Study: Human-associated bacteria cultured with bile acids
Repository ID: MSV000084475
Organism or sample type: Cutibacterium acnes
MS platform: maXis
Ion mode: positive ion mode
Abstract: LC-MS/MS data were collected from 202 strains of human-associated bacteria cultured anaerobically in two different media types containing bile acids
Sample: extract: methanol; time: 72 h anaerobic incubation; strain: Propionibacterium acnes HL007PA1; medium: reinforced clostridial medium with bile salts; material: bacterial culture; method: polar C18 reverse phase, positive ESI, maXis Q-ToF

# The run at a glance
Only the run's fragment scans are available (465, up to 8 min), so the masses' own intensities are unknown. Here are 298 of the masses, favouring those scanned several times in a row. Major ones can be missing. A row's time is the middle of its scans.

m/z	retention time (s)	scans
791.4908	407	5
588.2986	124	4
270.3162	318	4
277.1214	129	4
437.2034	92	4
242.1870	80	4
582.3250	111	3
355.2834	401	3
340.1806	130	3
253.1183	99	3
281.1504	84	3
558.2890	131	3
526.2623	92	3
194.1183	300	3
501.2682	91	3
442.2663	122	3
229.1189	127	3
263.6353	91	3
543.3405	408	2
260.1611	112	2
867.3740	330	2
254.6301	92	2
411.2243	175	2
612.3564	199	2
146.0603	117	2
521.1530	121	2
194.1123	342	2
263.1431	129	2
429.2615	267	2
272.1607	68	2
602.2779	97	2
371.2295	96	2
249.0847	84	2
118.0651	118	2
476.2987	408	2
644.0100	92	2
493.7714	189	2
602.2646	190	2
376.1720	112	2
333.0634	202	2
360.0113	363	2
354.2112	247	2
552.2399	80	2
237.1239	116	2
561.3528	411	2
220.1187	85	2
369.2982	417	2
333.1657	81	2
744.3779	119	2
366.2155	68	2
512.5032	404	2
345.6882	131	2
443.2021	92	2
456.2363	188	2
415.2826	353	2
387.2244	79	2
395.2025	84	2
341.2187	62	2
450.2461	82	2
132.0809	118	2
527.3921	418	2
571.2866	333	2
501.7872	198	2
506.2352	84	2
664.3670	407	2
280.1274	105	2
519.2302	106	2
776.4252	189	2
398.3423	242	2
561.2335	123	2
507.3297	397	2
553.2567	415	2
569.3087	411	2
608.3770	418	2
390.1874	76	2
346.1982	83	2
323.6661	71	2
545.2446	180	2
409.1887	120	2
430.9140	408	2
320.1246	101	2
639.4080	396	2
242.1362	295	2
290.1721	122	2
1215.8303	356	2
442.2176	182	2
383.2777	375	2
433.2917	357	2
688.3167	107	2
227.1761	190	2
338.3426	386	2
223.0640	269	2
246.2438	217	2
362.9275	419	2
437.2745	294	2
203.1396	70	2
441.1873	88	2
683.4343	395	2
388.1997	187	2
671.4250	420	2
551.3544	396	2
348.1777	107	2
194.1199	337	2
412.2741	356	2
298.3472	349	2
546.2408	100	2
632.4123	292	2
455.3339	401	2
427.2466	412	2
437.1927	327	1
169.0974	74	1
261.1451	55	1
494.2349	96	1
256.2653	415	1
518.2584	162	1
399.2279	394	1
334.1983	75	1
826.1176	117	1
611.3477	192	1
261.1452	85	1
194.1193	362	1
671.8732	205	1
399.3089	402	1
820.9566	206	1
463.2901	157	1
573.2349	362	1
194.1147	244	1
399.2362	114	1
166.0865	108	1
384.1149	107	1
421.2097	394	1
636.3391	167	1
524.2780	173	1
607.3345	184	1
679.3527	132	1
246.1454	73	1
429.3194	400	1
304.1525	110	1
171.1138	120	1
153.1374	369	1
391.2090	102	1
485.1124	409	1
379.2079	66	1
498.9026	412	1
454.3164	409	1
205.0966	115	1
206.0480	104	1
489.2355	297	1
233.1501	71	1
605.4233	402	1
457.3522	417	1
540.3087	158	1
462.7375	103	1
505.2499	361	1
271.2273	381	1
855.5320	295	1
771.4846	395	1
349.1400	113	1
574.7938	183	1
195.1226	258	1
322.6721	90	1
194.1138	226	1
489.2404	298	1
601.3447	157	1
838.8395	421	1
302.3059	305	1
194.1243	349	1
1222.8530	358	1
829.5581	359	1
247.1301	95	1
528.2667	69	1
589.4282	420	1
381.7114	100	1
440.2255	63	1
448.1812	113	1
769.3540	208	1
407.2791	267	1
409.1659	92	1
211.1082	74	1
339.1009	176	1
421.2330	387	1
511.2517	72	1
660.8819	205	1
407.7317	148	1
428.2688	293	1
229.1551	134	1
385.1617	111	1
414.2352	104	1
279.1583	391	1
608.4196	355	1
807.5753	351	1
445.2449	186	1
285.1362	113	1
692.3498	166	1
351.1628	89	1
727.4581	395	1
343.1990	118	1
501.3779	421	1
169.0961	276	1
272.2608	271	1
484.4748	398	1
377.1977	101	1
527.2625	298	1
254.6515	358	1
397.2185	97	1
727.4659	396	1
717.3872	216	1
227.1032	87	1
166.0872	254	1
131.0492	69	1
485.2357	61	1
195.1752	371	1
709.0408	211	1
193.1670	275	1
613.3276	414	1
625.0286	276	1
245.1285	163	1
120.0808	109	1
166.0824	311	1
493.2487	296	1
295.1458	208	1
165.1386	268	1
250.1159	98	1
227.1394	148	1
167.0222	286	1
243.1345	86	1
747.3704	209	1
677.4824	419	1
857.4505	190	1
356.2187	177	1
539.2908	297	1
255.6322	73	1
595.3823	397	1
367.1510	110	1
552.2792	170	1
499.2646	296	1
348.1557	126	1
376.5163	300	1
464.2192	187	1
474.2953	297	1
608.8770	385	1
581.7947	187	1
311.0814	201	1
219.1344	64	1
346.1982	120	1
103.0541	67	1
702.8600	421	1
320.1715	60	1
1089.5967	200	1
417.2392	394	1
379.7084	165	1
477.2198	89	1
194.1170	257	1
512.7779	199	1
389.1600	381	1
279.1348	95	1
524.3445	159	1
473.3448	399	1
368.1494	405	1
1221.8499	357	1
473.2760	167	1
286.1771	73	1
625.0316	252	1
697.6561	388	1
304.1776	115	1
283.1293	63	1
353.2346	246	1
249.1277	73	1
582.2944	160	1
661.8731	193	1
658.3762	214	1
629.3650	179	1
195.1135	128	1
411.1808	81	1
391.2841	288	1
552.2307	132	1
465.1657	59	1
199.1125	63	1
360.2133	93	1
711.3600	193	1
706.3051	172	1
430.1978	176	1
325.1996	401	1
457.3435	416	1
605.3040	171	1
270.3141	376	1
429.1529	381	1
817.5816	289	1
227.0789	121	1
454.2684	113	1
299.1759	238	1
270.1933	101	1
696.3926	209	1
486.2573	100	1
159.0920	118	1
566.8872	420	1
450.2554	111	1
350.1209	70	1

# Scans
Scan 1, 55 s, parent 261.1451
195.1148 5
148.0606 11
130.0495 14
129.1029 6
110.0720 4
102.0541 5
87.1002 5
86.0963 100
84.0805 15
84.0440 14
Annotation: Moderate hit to Leu-Glu, CC(C)CC(N)C(=O)NC(CCC(=O)O)C(=O)O; C11H20N2O5 as [M+H]+. The formula is firmer than the structure. Belongs to Organic acids and derivatives > Carboxylic acids and derivatives.
Assigned peaks: 84.0440 = C4H6NO+; 84.0805 = C5H10N+; 86.0963 = C5H12N+; 102.0541 = C4H8NO2+; 129.1029 = C6H13N2O+; 130.0495 = C5H8NO3+; 148.0606 = C5H10NO4+

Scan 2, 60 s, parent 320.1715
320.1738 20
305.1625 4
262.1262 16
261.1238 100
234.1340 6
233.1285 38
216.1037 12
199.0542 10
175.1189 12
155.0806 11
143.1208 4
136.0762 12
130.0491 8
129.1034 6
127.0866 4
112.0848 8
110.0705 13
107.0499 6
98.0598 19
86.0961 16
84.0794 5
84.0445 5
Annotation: Tentatively N=C(N)NCCCC1NC(=O)C(Cc2ccc(O)cc2)NC1=O or a related isomer (C15H21N5O3, [M+H]+).
Assigned peaks: 84.0445 = C4H6NO+; 86.0961 = C5H12N+; 98.0598 = C5H8NO+; 107.0499 = C7H7O+; 110.0705 = C5H8N3+; 127.0866 = C6H11N2O+; 129.1034 = C6H13N2O+; 136.0762 = C8H10NO+; 155.0806 = C5H9N5O+•; 175.1189 = C6H15N4O2+; 233.1285 = C13H17N2O2+ (loss of C2H5N3O); 261.1238 = C14H17N2O3+ (loss of CH5N3); 320.1738 = precursor

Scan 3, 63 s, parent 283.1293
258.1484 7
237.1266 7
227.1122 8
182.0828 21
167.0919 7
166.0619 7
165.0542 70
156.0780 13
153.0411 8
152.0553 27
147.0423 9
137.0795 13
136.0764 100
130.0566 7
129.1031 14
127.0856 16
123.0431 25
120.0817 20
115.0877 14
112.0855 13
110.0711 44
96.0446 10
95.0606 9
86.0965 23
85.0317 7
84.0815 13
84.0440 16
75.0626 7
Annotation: Tentatively Thr-Tyr, CC(O)C(N)C(=O)NC(Cc1ccc(O)cc1)C(=O)O or a related isomer (C13H18N2O5, [M+H]+).
Assigned peaks: 84.0440 = C4H6NO+; 84.0815 = C5H10N+; 86.0965 = C5H12N+; 95.0606 = C5H7N2+; 96.0446 = C5H6NO+; 115.0877 = C5H11N2O+; 120.0817 = C8H10N+; 129.1031 = C6H13N2O+; 136.0764 = C8H10NO+; 152.0553 = C4H10NO5+; 165.0542 = C9H9O3+; 167.0919 = C6H15O5+
Possible structures for C13H18N2O5 [M+H]+ (probability): Thr-Tyr, CC(O)C(N)C(=O)NC(Cc1ccc(O)cc1)C(=O)O 40%; none of these 60%

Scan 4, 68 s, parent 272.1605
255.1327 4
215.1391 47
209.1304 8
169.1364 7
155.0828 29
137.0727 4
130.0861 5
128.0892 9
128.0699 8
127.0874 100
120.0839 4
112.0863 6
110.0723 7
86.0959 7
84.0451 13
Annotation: Tentatively Gly-Pro-Val, CC(C)C(NC(=O)C1CCCN1C(=O)CN)C(=O)O or a related isomer (C12H21N3O4, [M+H]+).
Assigned peaks: 84.0451 = C4H6NO+; 86.0959 = C5H12N+; 110.0723 = C5H8N3+; 112.0863 = C5H10N3+; 127.0874 = C6H11N2O+; 128.0699 = C6H10NO2+; 130.0861 = C6H12NO2+; 215.1391 = C10H19N2O3+ (loss of C2H3NO)

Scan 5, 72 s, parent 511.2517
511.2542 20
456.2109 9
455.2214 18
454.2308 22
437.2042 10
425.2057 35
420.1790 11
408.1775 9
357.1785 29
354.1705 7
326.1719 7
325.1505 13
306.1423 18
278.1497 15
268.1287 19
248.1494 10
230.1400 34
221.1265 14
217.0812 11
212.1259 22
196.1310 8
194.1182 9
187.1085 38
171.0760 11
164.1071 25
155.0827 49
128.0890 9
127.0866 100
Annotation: Tentatively CC(NC(=O)C1CCCN1C(=O)CNC(=O)C1CC(O)CN1C(=O)C1CCCN1C(=O)CN)C(=O)O or a related isomer (C22H34N6O8, [M+H]+).
Assigned peaks: 127.0866 = C6H11N2O+; 164.1071 = C10H14NO+; 171.0760 = C7H11N2O3+; 187.1085 = C8H15N2O3+; 194.1182 = C11H16NO2+; 212.1259 = C9H16N4O2+•; 217.0812 = C8H13N2O5+; 248.1494 = C11H22NO5+; 268.1287 = C12H18N3O4+; 278.1497 = C14H20N3O3+; 306.1423 = C10H20N5O6+; 325.1505 = C14H21N4O5+; 326.1719 = C15H24N3O5+; 357.1785 = C15H25N4O6+; 408.1775 = C19H26N3O7+; 420.1790 = C20H26N3O7+ (loss of C2H9N3O); 437.2042 = C20H29N4O7+ (loss of C2H6N2O); 454.2308 = C20H32N5O7+ (loss of C2H3NO); 456.2109 = C19H30N5O8+ (loss of C3H5N); 511.2542 = precursor

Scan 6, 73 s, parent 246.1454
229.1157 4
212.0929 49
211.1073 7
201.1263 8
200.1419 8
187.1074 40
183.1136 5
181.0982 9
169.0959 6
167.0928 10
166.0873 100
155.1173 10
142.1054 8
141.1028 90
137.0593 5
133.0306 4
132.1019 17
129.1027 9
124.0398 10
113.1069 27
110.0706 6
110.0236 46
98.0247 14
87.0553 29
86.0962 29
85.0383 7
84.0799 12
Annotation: Tentatively Asn-Leu, CC(C)CC(NC(=O)C(N)CC(N)=O)C(=O)O or a related isomer (C10H19N3O4, [M+H]+). Likely class: Carboxylic acids and derivatives.
Assigned peaks: 84.0799 = C5H10N+; 86.0962 = C5H12N+; 87.0553 = C3H7N2O+; 98.0247 = C4H4NO2+; 110.0236 = C5H4NO2+; 110.0706 = C5H8N3+; 113.1069 = C6H13N2+; 124.0398 = C6H6NO2+; 129.1027 = C6H13N2O+; 132.1019 = C6H14NO2+; 137.0593 = C8H9O2+; 141.1028 = C7H13N2O+; 155.1173 = C8H15N2O+ (loss of C2H5NO3); 166.0873 = C9H12NO2+; 181.0982 = C9H13N2O2+; 183.1136 = C9H15N2O2+ (loss of CH5NO2); 187.1074 = C8H15N2O3+ (loss of C2H5NO); 211.1073 = C10H15N2O3+ (loss of H2O + NH3)

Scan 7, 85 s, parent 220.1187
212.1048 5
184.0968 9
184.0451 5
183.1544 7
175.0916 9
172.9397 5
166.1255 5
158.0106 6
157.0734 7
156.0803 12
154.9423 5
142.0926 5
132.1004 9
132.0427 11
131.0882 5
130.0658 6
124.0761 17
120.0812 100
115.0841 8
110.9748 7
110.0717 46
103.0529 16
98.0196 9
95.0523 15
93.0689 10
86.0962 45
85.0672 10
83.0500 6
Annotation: Likely pantothenic acid, CC(C)(CO)C(O)C(=O)NCCC(=O)O (C9H17NO5, [M+H]+). A better scan would help confirm this.
Assigned peaks: 83.0500 = C5H7O+; 86.0962 = C5H12N+; 120.0812 = C8H10N+; 124.0761 = C7H10NO+; 130.0658 = C9H8N+; 184.0968 = C9H14NO3+ (loss of 2 H2O)
Possible structures for C9H17NO5 [M+H]+ (probability): pantothenic acid, CC(C)(CO)C(O)C(=O)NCCC(=O)O 83%; none of these 17%

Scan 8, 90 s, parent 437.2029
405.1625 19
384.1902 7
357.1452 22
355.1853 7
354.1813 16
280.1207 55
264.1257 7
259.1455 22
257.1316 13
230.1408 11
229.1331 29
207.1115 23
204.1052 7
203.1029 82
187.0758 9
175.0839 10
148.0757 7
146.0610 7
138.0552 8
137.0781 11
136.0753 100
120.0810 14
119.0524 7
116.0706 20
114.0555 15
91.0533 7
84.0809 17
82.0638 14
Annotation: C20H29N4O7+; most likely C20H28N4O7 as [M+H]+. No structure assigned. Likely class: Polypeptides.
Assigned peaks: 84.0809 = C5H10N+; 114.0555 = C5H8NO2+; 116.0706 = C5H10NO2+; 120.0810 = C8H10N+; 136.0753 = C8H10NO+; 138.0552 = C7H8NO2+; 146.0610 = C9H8NO+; 148.0757 = C9H10NO+; 187.0758 = C12H11O2+; 203.1029 = C8H15N2O4+; 229.1331 = C14H17N2O+; 230.1408 = C14H18N2O+•; 259.1455 = C15H19N2O2+; 280.1207 = C17H16N2O2+•; 357.1452 = C19H21N2O5+

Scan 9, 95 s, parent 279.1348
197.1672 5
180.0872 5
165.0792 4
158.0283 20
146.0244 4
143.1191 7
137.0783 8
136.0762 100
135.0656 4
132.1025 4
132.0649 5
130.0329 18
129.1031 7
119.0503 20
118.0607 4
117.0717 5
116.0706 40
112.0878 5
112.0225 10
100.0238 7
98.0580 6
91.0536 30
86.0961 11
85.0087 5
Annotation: [M+H]+ of C14H18N2O4: tyrosyl-proline, NC(Cc1ccc(O)cc1)C(=O)N1CCCC1C(=O)O, or an isomer much like it.
Assigned peaks: 86.0961 = C5H12N+; 91.0536 = C7H7+; 116.0706 = C5H10NO2+; 119.0503 = C8H7O+; 129.1031 = C6H13N2O+; 132.0649 = C5H10NO3+; 132.1025 = C6H14NO2+; 135.0656 = C5H11O4+; 136.0762 = C8H10NO+; 143.1191 = C7H15N2O+

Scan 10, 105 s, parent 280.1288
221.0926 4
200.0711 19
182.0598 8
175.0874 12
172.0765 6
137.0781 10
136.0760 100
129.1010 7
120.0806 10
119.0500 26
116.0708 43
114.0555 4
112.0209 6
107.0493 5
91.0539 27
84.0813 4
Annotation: Tentatively asparaginyl-phenylalanine, NC(=O)CC(N)C(=O)NC(Cc1ccccc1)C(=O)O or a related isomer (C13H17N3O4, [M+H]+). Likely class: Carboxylic acids and derivatives.
Assigned peaks: 84.0813 = C5H10N+; 91.0539 = C7H7+; 107.0493 = C7H7O+; 114.0555 = C5H8NO2+; 116.0708 = C5H10NO2+; 119.0500 = C8H7O+; 120.0806 = C8H10N+; 136.0760 = C8H10NO+; 172.0765 = C11H10NO+; 175.0874 = C10H11N2O+; 182.0598 = C12H8NO+; 200.0711 = C12H10NO2+; 221.0926 = C11H13N2O3+ (loss of C2H5NO)

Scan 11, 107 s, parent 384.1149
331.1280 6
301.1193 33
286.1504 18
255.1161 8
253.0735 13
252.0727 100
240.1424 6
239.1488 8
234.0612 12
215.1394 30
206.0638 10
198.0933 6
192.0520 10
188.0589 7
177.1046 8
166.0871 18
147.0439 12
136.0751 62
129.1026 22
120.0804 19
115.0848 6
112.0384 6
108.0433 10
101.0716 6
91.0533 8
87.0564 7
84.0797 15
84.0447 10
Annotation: Likely S-N6-succinyladenosine, O=C(O)CC(Nc1ncnc2c1ncn2C1OC(CO)C(O)C1O)C(=O)O (C14H17N5O8, [M+H]+). Likely class: Purine nucleosides.
Assigned peaks: 84.0447 = C4H6NO+; 87.0564 = C3H7N2O+; 101.0716 = C4H9N2O+; 120.0804 = C8H10N+; 129.1026 = C6H13N2O+; 136.0751 = C8H10NO+; 147.0439 = C9H7O2+; 166.0871 = C9H12NO2+; 192.0520 = C7H6N5O2+; 252.0727 = C9H10N5O4+ from *n1cnc2c(NC(CC(=O)O)C(=O)O)ncnc21
Possible structures for C14H17N5O8 [M+H]+ (probability): S-N6-succinyladenosine, O=C(O)CC(Nc1ncnc2c1ncn2C1OC(CO)C(O)C1O)C(=O)O 77%; none of these 23%

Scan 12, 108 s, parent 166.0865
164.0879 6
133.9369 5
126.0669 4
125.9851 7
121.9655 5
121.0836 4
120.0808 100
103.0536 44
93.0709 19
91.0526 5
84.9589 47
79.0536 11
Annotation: Tentatively Phenylalanine, NC(Cc1ccccc1)C(=O)O (C9H11NO2, [M+H]+).
Assigned peaks: 79.0536 = C6H7+ (loss of C3H5NO2); 93.0709 = C7H9+ (loss of C2H3NO2); 103.0536 = C8H7+ (loss of CH5NO2); 120.0808 = C8H10N+ (loss of CH2O2)
Possible structures for C9H11NO2 [M+H]+ (probability): Phenylalanine, NC(Cc1ccccc1)C(=O)O 59%; none of these 41%

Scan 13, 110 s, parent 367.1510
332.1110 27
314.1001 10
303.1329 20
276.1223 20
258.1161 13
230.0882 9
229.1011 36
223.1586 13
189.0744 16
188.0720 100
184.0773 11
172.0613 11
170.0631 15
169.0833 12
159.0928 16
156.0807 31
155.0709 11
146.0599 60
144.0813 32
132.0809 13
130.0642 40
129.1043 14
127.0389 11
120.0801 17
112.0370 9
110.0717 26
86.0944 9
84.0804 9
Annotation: Tentatively 1-beta-D-Glucopyranosyl-L-tryptophan, NC(Cc1cn(C2OC(CO)C(O)C(O)C2O)c2ccccc12)C(=O)O or a related isomer (C17H22N2O7, [M+H]+).
Assigned peaks: 84.0804 = C5H10N+; 120.0801 = C8H10N+; 127.0389 = C6H7O3+; 132.0809 = C9H10N+; 144.0813 = C10H10N+; 146.0599 = C9H8NO+; 155.0709 = C8H11O3+; 156.0807 = C11H10N+; 159.0928 = C10H11N2+; 172.0613 = C7H10NO4+; 188.0720 = C11H10NO2+; 276.1223 = C15H18NO4+ (loss of C2H5NO3); 303.1329 = C16H19N2O4+ (loss of CH2O2 + H2O)
Possible structures for C17H22N2O7 [M+H]+ (probability): 1-beta-D-Glucopyranosyl-L-tryptophan, NC(Cc1cn(C2OC(CO)C(O)C(O)C2O)c2ccccc12)C(=O)O 14%; none of these 86%

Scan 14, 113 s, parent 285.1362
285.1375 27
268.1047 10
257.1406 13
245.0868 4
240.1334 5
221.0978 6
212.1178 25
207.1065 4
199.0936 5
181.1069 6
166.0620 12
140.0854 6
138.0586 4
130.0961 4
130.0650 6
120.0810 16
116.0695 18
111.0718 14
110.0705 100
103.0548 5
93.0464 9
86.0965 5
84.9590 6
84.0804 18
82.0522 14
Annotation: Tentatively CYCLO(-HIS-PHE), O=C1NC(Cc2cnc[nH]2)C(=O)NC1Cc1ccccc1 or a related isomer (C15H16N4O2, [M+H]+).
Assigned peaks: 84.0804 = C5H10N+; 86.0965 = C5H12N+; 103.0548 = C8H7+; 110.0705 = C5H8N3+; 120.0810 = C8H10N+; 130.0650 = C9H8N+; 166.0620 = C7H8N3O2+; 212.1178 = C13H14N3+ (loss of C2H3NO2); 257.1406 = C14H17N4O+ (loss of CO); 285.1375 = precursor

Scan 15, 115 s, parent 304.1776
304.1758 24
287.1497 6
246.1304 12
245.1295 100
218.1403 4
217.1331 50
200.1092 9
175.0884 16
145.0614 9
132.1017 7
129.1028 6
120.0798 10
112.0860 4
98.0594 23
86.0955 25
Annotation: Likely N=C(N)NCCCC1NC(=O)C(Cc2ccccc2)NC1=O or a close isomer (C15H21N5O2, [M+H]+). Likely class: Carboxylic acids and derivatives.
Assigned peaks: 98.0594 = C5H8NO+; 129.1028 = C6H13N2O+; 132.1017 = C6H14NO2+; 217.1331 = C13H17N2O+ (loss of C2H5N3O); 218.1403 = C11H16N5+ (loss of C4H6O2); 245.1295 = C14H17N2O2+ (loss of CH5N3); 287.1497 = C15H19N4O2+ (loss of NH3); 304.1758 = precursor

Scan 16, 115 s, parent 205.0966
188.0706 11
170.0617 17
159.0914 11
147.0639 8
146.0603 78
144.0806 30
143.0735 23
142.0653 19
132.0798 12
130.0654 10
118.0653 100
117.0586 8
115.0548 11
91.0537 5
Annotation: Neutral formula C11H12N2O2 ([M+H]+); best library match Tryptophan, SMILES NC(Cc1c[nH]c2ccccc12)C(=O)O. No standard was run, so an isomer is possible. Belongs to Organoheterocyclic compounds / Indoles and derivatives.
Assigned peaks: 91.0537 = C7H7+; 115.0548 = C9H7+ (loss of C2H6N2O2); 118.0653 = C8H8N+ from *c1c[nH]c2ccccc12; 130.0654 = C9H8N+ indolylmethyl (quinolinium); 142.0653 = C10H8N+ (loss of CH5NO2); 143.0735 = C10H9N+•; 144.0806 = C10H10N+ (loss of CH3NO2); 146.0603 = C9H8NO+ (loss of C2H5NO); 159.0914 = C10H11N2+ tryptophan immonium; 188.0706 = C11H10NO2+ (loss of NH3)

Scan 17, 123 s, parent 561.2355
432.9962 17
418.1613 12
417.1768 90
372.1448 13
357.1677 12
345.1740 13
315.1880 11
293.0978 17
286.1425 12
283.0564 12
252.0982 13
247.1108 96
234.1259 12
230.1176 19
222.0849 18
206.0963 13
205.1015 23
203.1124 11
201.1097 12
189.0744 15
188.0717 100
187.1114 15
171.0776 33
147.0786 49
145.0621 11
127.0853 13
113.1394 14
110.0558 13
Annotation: Likely phosphoramidon, CC(C)CC(NP(=O)(O)OC1OC(C)C(O)C(O)C1O)C(=O)NC(Cc1c[nH]c2ccccc12)C(=O)O or a close isomer (C23H34N3O10P, [M+NH4]+). A better scan would help confirm this.
Assigned peaks: 147.0786 = C8H9N3+•; 188.0717 = C11H10NO2+; 205.1015 = C16H13+; 206.0963 = C15H12N+; 230.1176 = C14H16NO2+; 234.1259 = C10H21NO3P+; 252.0982 = C11H14N3O4+; 372.1448 = C20H22NO6+
Possible structures for C23H34N3O10P [M+NH4]+ (probability): phosphoramidon, CC(C)CC(NP(=O)(O)OC1OC(C)C(O)C(O)C1O)C(=O)NC(Cc1c[nH]c2ccccc12)C(=O)O 40%; none of these 60%

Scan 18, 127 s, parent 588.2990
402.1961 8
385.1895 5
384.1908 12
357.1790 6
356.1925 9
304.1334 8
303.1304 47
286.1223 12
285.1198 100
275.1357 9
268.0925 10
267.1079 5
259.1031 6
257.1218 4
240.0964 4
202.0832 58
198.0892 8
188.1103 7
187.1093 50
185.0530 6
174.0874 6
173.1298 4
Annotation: C24H42N7O10+; most likely C24H41N7O10 as [M+H]+. No structure assigned. Likely class: Carboxylic acids and derivatives.
Assigned peaks: 174.0874 = C6H12N3O3+; 268.0925 = C11H14N3O5+; 275.1357 = C10H19N4O5+; 384.1908 = C21H26N3O4+; 402.1961 = C11H28N7O9+

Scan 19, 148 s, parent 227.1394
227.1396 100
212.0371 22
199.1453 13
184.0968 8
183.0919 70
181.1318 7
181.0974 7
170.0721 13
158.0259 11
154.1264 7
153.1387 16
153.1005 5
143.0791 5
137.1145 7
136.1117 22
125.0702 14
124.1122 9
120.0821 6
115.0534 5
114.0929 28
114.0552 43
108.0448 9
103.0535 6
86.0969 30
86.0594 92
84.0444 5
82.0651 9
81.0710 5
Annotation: Likely cyclo(L-Leu-L-4-Hyp), CC(C)CC1NC(=O)C2CC(O)CN2C1=O or a close isomer (C11H18N2O3, [M+H]+). Likely class: Carboxylic acids and derivatives.
Assigned peaks: 82.0651 = C5H8N+; 84.0444 = C4H6NO+; 86.0594 = C4H8NO+; 86.0969 = C5H12N+; 103.0535 = C8H7+; 108.0448 = C6H6NO+; 114.0552 = C5H8NO2+; 115.0534 = C9H7+; 124.1122 = C8H14N+; 125.0702 = C6H9N2O+; 136.1117 = C9H14N+ (loss of C2H5NO3); 153.1387 = C9H17N2+ (loss of C2H2O3); 181.0974 = C9H13N2O2+ (loss of C2H6O); 199.1453 = C10H19N2O2+ (loss of CO); 227.1396 = precursor
Possible structures for C11H18N2O3 [M+H]+ (probability): cyclo(L-Leu-L-4-Hyp), CC(C)CC1NC(=O)C2CC(O)CN2C1=O 25%; CC(C)CC1NC(=O)C2C(O)CCN2C1=O 13%; CCC(C)C1NC(=O)C2CC(O)CN2C1=O 5%; none of these 57%

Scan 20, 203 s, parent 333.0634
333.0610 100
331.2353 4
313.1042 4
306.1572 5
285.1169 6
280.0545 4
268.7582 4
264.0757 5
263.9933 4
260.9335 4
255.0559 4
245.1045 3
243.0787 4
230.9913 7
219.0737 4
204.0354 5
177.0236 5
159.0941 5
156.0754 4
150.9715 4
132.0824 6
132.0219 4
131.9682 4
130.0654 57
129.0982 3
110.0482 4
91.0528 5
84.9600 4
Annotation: Likely Sulfadimethoxine, COc1cc(NS(=O)(=O)c2ccc(N)cc2)nc(OC)n1 or a close isomer (C12H14N4O4S, [M+Na]+). Another ion of the same compound would help confirm this.
Assigned peaks: 130.0654 = C9H8N+; 132.0219 = C3H6N3OS+; 177.0236 = C7H5N4S+; 219.0737 = C9H12N2NaO3+; 245.1045 = C12H13N4O2+ (loss of HNaO2S); 333.0610 = precursor

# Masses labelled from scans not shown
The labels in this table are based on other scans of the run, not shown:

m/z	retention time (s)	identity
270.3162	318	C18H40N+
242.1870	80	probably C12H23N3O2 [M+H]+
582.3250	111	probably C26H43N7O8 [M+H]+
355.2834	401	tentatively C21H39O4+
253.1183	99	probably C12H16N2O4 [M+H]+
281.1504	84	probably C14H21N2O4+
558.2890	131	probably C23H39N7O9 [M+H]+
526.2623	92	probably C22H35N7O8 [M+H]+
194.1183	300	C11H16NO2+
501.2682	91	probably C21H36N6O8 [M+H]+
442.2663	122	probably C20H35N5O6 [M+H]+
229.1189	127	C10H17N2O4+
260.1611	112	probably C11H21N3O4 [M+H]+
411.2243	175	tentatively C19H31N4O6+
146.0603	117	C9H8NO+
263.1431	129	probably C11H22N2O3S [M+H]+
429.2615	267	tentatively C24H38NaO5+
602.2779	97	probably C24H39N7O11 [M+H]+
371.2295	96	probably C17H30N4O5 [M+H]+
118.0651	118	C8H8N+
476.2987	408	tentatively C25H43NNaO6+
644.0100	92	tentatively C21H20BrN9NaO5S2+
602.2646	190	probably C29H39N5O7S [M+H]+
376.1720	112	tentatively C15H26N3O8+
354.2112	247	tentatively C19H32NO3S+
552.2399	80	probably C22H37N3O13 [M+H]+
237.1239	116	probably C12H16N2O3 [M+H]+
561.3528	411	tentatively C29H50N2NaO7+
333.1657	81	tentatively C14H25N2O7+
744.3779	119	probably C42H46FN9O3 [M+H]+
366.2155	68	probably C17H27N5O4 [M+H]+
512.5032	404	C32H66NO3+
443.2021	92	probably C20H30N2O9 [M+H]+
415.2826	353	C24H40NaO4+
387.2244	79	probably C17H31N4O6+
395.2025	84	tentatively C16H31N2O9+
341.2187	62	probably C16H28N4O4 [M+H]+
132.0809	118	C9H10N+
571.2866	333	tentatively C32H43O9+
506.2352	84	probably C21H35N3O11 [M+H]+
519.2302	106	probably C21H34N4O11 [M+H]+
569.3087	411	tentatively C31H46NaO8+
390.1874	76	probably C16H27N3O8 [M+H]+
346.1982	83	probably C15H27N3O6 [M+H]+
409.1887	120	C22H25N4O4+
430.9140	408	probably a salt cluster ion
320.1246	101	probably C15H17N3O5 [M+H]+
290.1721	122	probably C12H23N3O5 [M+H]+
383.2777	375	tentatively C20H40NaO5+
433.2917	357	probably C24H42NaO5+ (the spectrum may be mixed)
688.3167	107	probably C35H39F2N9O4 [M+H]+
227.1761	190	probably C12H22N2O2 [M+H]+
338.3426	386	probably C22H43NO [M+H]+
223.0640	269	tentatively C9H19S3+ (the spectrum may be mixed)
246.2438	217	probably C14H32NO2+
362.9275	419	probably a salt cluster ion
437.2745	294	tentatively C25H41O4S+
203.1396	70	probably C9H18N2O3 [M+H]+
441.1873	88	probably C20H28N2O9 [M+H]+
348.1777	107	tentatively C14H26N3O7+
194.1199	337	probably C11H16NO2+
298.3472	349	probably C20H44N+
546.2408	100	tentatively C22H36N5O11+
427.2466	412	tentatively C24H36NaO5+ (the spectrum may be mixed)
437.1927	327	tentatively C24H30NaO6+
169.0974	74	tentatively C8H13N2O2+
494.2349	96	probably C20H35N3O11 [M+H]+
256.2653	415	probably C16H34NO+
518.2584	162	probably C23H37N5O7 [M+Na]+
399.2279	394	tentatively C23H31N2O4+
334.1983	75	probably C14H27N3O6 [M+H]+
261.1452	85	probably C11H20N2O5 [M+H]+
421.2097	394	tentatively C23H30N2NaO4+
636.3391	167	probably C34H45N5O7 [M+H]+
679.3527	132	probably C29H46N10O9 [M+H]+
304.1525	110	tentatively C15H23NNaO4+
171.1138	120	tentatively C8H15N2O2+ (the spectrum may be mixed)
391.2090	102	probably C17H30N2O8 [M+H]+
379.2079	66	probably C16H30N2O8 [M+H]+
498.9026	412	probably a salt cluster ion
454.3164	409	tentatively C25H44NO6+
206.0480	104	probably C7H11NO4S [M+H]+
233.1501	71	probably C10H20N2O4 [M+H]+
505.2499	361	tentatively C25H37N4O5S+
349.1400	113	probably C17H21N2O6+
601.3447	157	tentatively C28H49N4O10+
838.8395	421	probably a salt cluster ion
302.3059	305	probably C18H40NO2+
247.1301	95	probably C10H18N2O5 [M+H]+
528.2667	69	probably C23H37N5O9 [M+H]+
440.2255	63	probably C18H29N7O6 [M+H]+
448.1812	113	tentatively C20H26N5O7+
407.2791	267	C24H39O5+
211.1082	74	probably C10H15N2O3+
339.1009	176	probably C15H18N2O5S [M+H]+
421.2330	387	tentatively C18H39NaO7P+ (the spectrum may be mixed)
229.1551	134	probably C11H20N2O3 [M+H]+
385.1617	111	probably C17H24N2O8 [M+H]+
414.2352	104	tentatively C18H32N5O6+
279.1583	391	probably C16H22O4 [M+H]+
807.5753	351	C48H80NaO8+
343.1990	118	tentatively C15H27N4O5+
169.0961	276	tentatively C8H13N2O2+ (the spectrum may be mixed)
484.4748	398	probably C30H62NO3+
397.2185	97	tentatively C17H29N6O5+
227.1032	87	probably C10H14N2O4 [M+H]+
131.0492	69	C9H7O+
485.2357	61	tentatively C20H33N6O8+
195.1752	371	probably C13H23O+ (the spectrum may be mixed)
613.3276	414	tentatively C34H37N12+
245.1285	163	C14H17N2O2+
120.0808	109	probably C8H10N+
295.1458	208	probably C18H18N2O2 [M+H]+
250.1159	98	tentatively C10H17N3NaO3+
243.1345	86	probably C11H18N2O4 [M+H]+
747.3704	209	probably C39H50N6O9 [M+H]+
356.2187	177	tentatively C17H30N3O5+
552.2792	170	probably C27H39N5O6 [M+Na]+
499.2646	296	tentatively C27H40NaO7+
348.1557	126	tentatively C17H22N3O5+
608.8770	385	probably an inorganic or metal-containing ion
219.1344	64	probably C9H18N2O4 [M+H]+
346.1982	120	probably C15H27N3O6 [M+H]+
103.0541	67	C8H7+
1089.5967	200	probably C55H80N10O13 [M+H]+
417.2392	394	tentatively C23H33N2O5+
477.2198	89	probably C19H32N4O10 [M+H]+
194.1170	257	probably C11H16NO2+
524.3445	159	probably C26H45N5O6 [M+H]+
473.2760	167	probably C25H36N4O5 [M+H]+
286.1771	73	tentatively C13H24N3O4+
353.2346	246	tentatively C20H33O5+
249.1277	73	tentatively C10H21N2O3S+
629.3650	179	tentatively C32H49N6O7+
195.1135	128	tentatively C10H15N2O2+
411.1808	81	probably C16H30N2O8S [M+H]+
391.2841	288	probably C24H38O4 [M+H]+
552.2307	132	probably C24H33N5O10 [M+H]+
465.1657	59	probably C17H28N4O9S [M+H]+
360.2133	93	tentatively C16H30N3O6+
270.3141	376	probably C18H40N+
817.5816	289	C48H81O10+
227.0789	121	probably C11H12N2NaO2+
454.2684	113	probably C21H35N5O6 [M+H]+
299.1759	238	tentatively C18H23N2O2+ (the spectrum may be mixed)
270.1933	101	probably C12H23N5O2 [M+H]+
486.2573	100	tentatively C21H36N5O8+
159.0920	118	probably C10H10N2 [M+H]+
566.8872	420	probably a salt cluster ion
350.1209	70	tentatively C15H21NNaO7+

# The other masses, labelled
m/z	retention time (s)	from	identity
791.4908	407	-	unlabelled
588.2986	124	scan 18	probably C24H41N7O10 [M+H]+
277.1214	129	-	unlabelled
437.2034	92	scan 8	probably C20H28N4O7 [M+H]+
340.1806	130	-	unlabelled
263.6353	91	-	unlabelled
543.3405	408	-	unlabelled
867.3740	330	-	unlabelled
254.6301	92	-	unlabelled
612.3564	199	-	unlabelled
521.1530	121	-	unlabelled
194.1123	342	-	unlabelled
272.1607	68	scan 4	tentatively Gly-Pro-Val or an isomer, C12H21N3O4 [M+H]+
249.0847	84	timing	probably [M+Na]+ of the molecule that gives 227.1032 (C10H14N2O4)
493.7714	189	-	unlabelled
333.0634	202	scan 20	likely Sulfadimethoxine or an isomer, C12H14N4O4S [M+Na]+, often an added standard
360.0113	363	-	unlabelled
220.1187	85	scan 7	likely pantothenic acid, C9H17NO5 [M+H]+
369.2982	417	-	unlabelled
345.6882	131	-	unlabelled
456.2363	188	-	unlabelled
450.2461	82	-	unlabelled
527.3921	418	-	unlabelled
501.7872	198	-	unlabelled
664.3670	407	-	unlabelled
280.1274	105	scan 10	tentatively asparaginyl-phenylalanine or an isomer, C13H17N3O4 [M+H]+
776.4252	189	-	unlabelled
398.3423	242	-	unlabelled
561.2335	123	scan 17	likely phosphoramidon or an isomer, C23H34N3O10P [M+NH4]+
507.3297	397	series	likely a PEG-type polymer or detergent, one of a series with steps of C2H4O
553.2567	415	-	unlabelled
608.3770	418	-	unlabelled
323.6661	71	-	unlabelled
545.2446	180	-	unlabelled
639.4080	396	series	likely a PEG-type polymer or detergent, one of a series with steps of C2H4O
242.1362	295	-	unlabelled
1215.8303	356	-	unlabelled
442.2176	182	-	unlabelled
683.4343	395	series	likely a PEG-type polymer or detergent, one of a series with steps of C2H4O
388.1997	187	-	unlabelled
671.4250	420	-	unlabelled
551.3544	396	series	likely a PEG-type polymer or detergent, one of a series with steps of C2H4O
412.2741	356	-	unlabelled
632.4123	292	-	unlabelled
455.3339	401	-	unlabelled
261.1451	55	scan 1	tentatively Leu-Glu or an isomer, C11H20N2O5 [M+H]+
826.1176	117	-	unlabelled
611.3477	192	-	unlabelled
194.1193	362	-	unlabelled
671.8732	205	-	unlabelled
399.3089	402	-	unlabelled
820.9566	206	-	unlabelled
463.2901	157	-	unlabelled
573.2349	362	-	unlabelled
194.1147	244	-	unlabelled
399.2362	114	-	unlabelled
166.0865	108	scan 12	tentatively Phenylalanine, C9H11NO2 [M+H]+
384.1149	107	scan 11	likely S-N6-succinyladenosine, C14H17N5O8 [M+H]+
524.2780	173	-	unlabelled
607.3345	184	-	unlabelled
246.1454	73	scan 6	tentatively Asn-Leu or an isomer, C10H19N3O4 [M+H]+
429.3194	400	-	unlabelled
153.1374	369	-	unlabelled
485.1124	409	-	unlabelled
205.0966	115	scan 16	putatively Tryptophan, C11H12N2O2 [M+H]+
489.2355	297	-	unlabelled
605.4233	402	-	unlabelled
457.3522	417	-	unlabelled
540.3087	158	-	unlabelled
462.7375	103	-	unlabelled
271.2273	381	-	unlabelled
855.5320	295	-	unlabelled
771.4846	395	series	likely a PEG-type polymer or detergent, one of a series with steps of C2H4O
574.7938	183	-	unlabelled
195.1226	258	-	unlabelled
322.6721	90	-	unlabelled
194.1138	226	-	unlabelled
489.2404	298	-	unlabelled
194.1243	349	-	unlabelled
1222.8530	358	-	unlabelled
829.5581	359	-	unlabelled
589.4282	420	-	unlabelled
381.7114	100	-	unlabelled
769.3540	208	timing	probably [M+Na]+ of the molecule that gives 747.3704 (C39H50N6O9)
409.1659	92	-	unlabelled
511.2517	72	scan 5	tentatively CC(NC(=O)C1CCCN1C(=O)CNC(=O)C1CC(O)CN1C(=O)C1CCCN1C(=O)CN)C(=O)O or an isomer, C22H34N6O8 [M+H]+
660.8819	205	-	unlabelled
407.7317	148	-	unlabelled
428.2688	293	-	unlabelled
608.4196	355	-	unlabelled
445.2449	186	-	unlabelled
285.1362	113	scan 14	tentatively CYCLO(-HIS-PHE) or an isomer, C15H16N4O2 [M+H]+
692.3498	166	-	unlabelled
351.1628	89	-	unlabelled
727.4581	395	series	likely a PEG-type polymer or detergent, one of a series with steps of C2H4O
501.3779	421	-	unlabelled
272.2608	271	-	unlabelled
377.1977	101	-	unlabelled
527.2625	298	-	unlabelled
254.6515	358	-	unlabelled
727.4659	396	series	likely a PEG-type polymer or detergent, one of a series with steps of C2H4O
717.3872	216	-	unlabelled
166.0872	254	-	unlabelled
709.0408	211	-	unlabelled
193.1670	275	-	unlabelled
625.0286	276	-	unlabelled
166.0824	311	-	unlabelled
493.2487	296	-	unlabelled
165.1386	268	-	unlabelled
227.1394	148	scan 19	likely cyclo(L-Leu-L-4-Hyp) or an isomer, C11H18N2O3 [M+H]+
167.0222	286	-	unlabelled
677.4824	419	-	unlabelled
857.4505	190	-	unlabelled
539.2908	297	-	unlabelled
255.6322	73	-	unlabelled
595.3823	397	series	likely a PEG-type polymer or detergent, one of a series with steps of C2H4O
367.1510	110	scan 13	tentatively 1-beta-D-Glucopyranosyl-L-tryptophan or an isomer, C17H22N2O7 [M+H]+
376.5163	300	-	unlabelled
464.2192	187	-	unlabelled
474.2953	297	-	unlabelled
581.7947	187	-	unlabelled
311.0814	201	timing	probably [M+H]+ of the molecule that gives 333.0634 (likely Sulfadimethoxine or an isomer), often an added standard
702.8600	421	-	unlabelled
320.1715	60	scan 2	tentatively N=C(N)NCCCC1NC(=O)C(Cc2ccc(O)cc2)NC1=O or an isomer, C15H21N5O3 [M+H]+
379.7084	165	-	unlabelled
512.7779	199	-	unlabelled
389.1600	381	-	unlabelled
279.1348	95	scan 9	tyrosyl-proline or an isomer, C14H18N2O4 [M+H]+
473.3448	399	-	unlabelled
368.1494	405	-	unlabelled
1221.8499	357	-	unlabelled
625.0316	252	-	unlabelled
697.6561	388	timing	probably [2M+Na]+ of the molecule that gives 338.3426 (C22H43NO)
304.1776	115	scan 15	likely N=C(N)NCCCC1NC(=O)C(Cc2ccccc2)NC1=O or an isomer, C15H21N5O2 [M+H]+
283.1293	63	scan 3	tentatively Thr-Tyr or an isomer, C13H18N2O5 [M+H]+
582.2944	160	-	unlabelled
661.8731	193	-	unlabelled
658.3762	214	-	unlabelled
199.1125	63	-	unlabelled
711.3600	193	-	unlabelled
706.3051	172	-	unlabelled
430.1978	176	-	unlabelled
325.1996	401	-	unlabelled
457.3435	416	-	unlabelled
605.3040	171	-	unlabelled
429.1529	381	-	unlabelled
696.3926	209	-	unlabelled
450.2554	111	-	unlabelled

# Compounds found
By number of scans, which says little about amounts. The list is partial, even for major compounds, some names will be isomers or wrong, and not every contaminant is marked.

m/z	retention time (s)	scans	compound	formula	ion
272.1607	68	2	tentatively Gly-Pro-Val or an isomer	C12H21N3O4	[M+H]+
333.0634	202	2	likely Sulfadimethoxine or an isomer, often an added standard	C12H14N4O4S	[M+Na]+
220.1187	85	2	likely pantothenic acid	C9H17NO5	[M+H]+
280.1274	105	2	tentatively asparaginyl-phenylalanine or an isomer	C13H17N3O4	[M+H]+
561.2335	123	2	likely phosphoramidon or an isomer	C23H34N3O10P	[M+NH4]+
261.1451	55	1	tentatively Leu-Glu or an isomer	C11H20N2O5	[M+H]+
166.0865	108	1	tentatively Phenylalanine	C9H11NO2	[M+H]+
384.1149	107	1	likely S-N6-succinyladenosine	C14H17N5O8	[M+H]+
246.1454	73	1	tentatively Asn-Leu or an isomer	C10H19N3O4	[M+H]+
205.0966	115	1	putatively Tryptophan	C11H12N2O2	[M+H]+
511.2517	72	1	tentatively CC(NC(=O)C1CCCN1C(=O)CNC(=O)C1CC(O)CN1C(=O)C1CCCN1C(=O)CN)C(=O)O or an isomer	C22H34N6O8	[M+H]+
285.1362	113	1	tentatively CYCLO(-HIS-PHE) or an isomer	C15H16N4O2	[M+H]+
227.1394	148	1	likely cyclo(L-Leu-L-4-Hyp) or an isomer	C11H18N2O3	[M+H]+
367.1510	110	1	tentatively 1-beta-D-Glucopyranosyl-L-tryptophan or an isomer	C17H22N2O7	[M+H]+
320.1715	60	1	tentatively N=C(N)NCCCC1NC(=O)C(Cc2ccc(O)cc2)NC1=O or an isomer	C15H21N5O3	[M+H]+
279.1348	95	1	tyrosyl-proline or an isomer	C14H18N2O4	[M+H]+
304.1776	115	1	likely N=C(N)NCCCC1NC(=O)C(Cc2ccccc2)NC1=O or an isomer	C15H21N5O2	[M+H]+
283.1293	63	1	tentatively Thr-Tyr or an isomer	C13H18N2O5	[M+H]+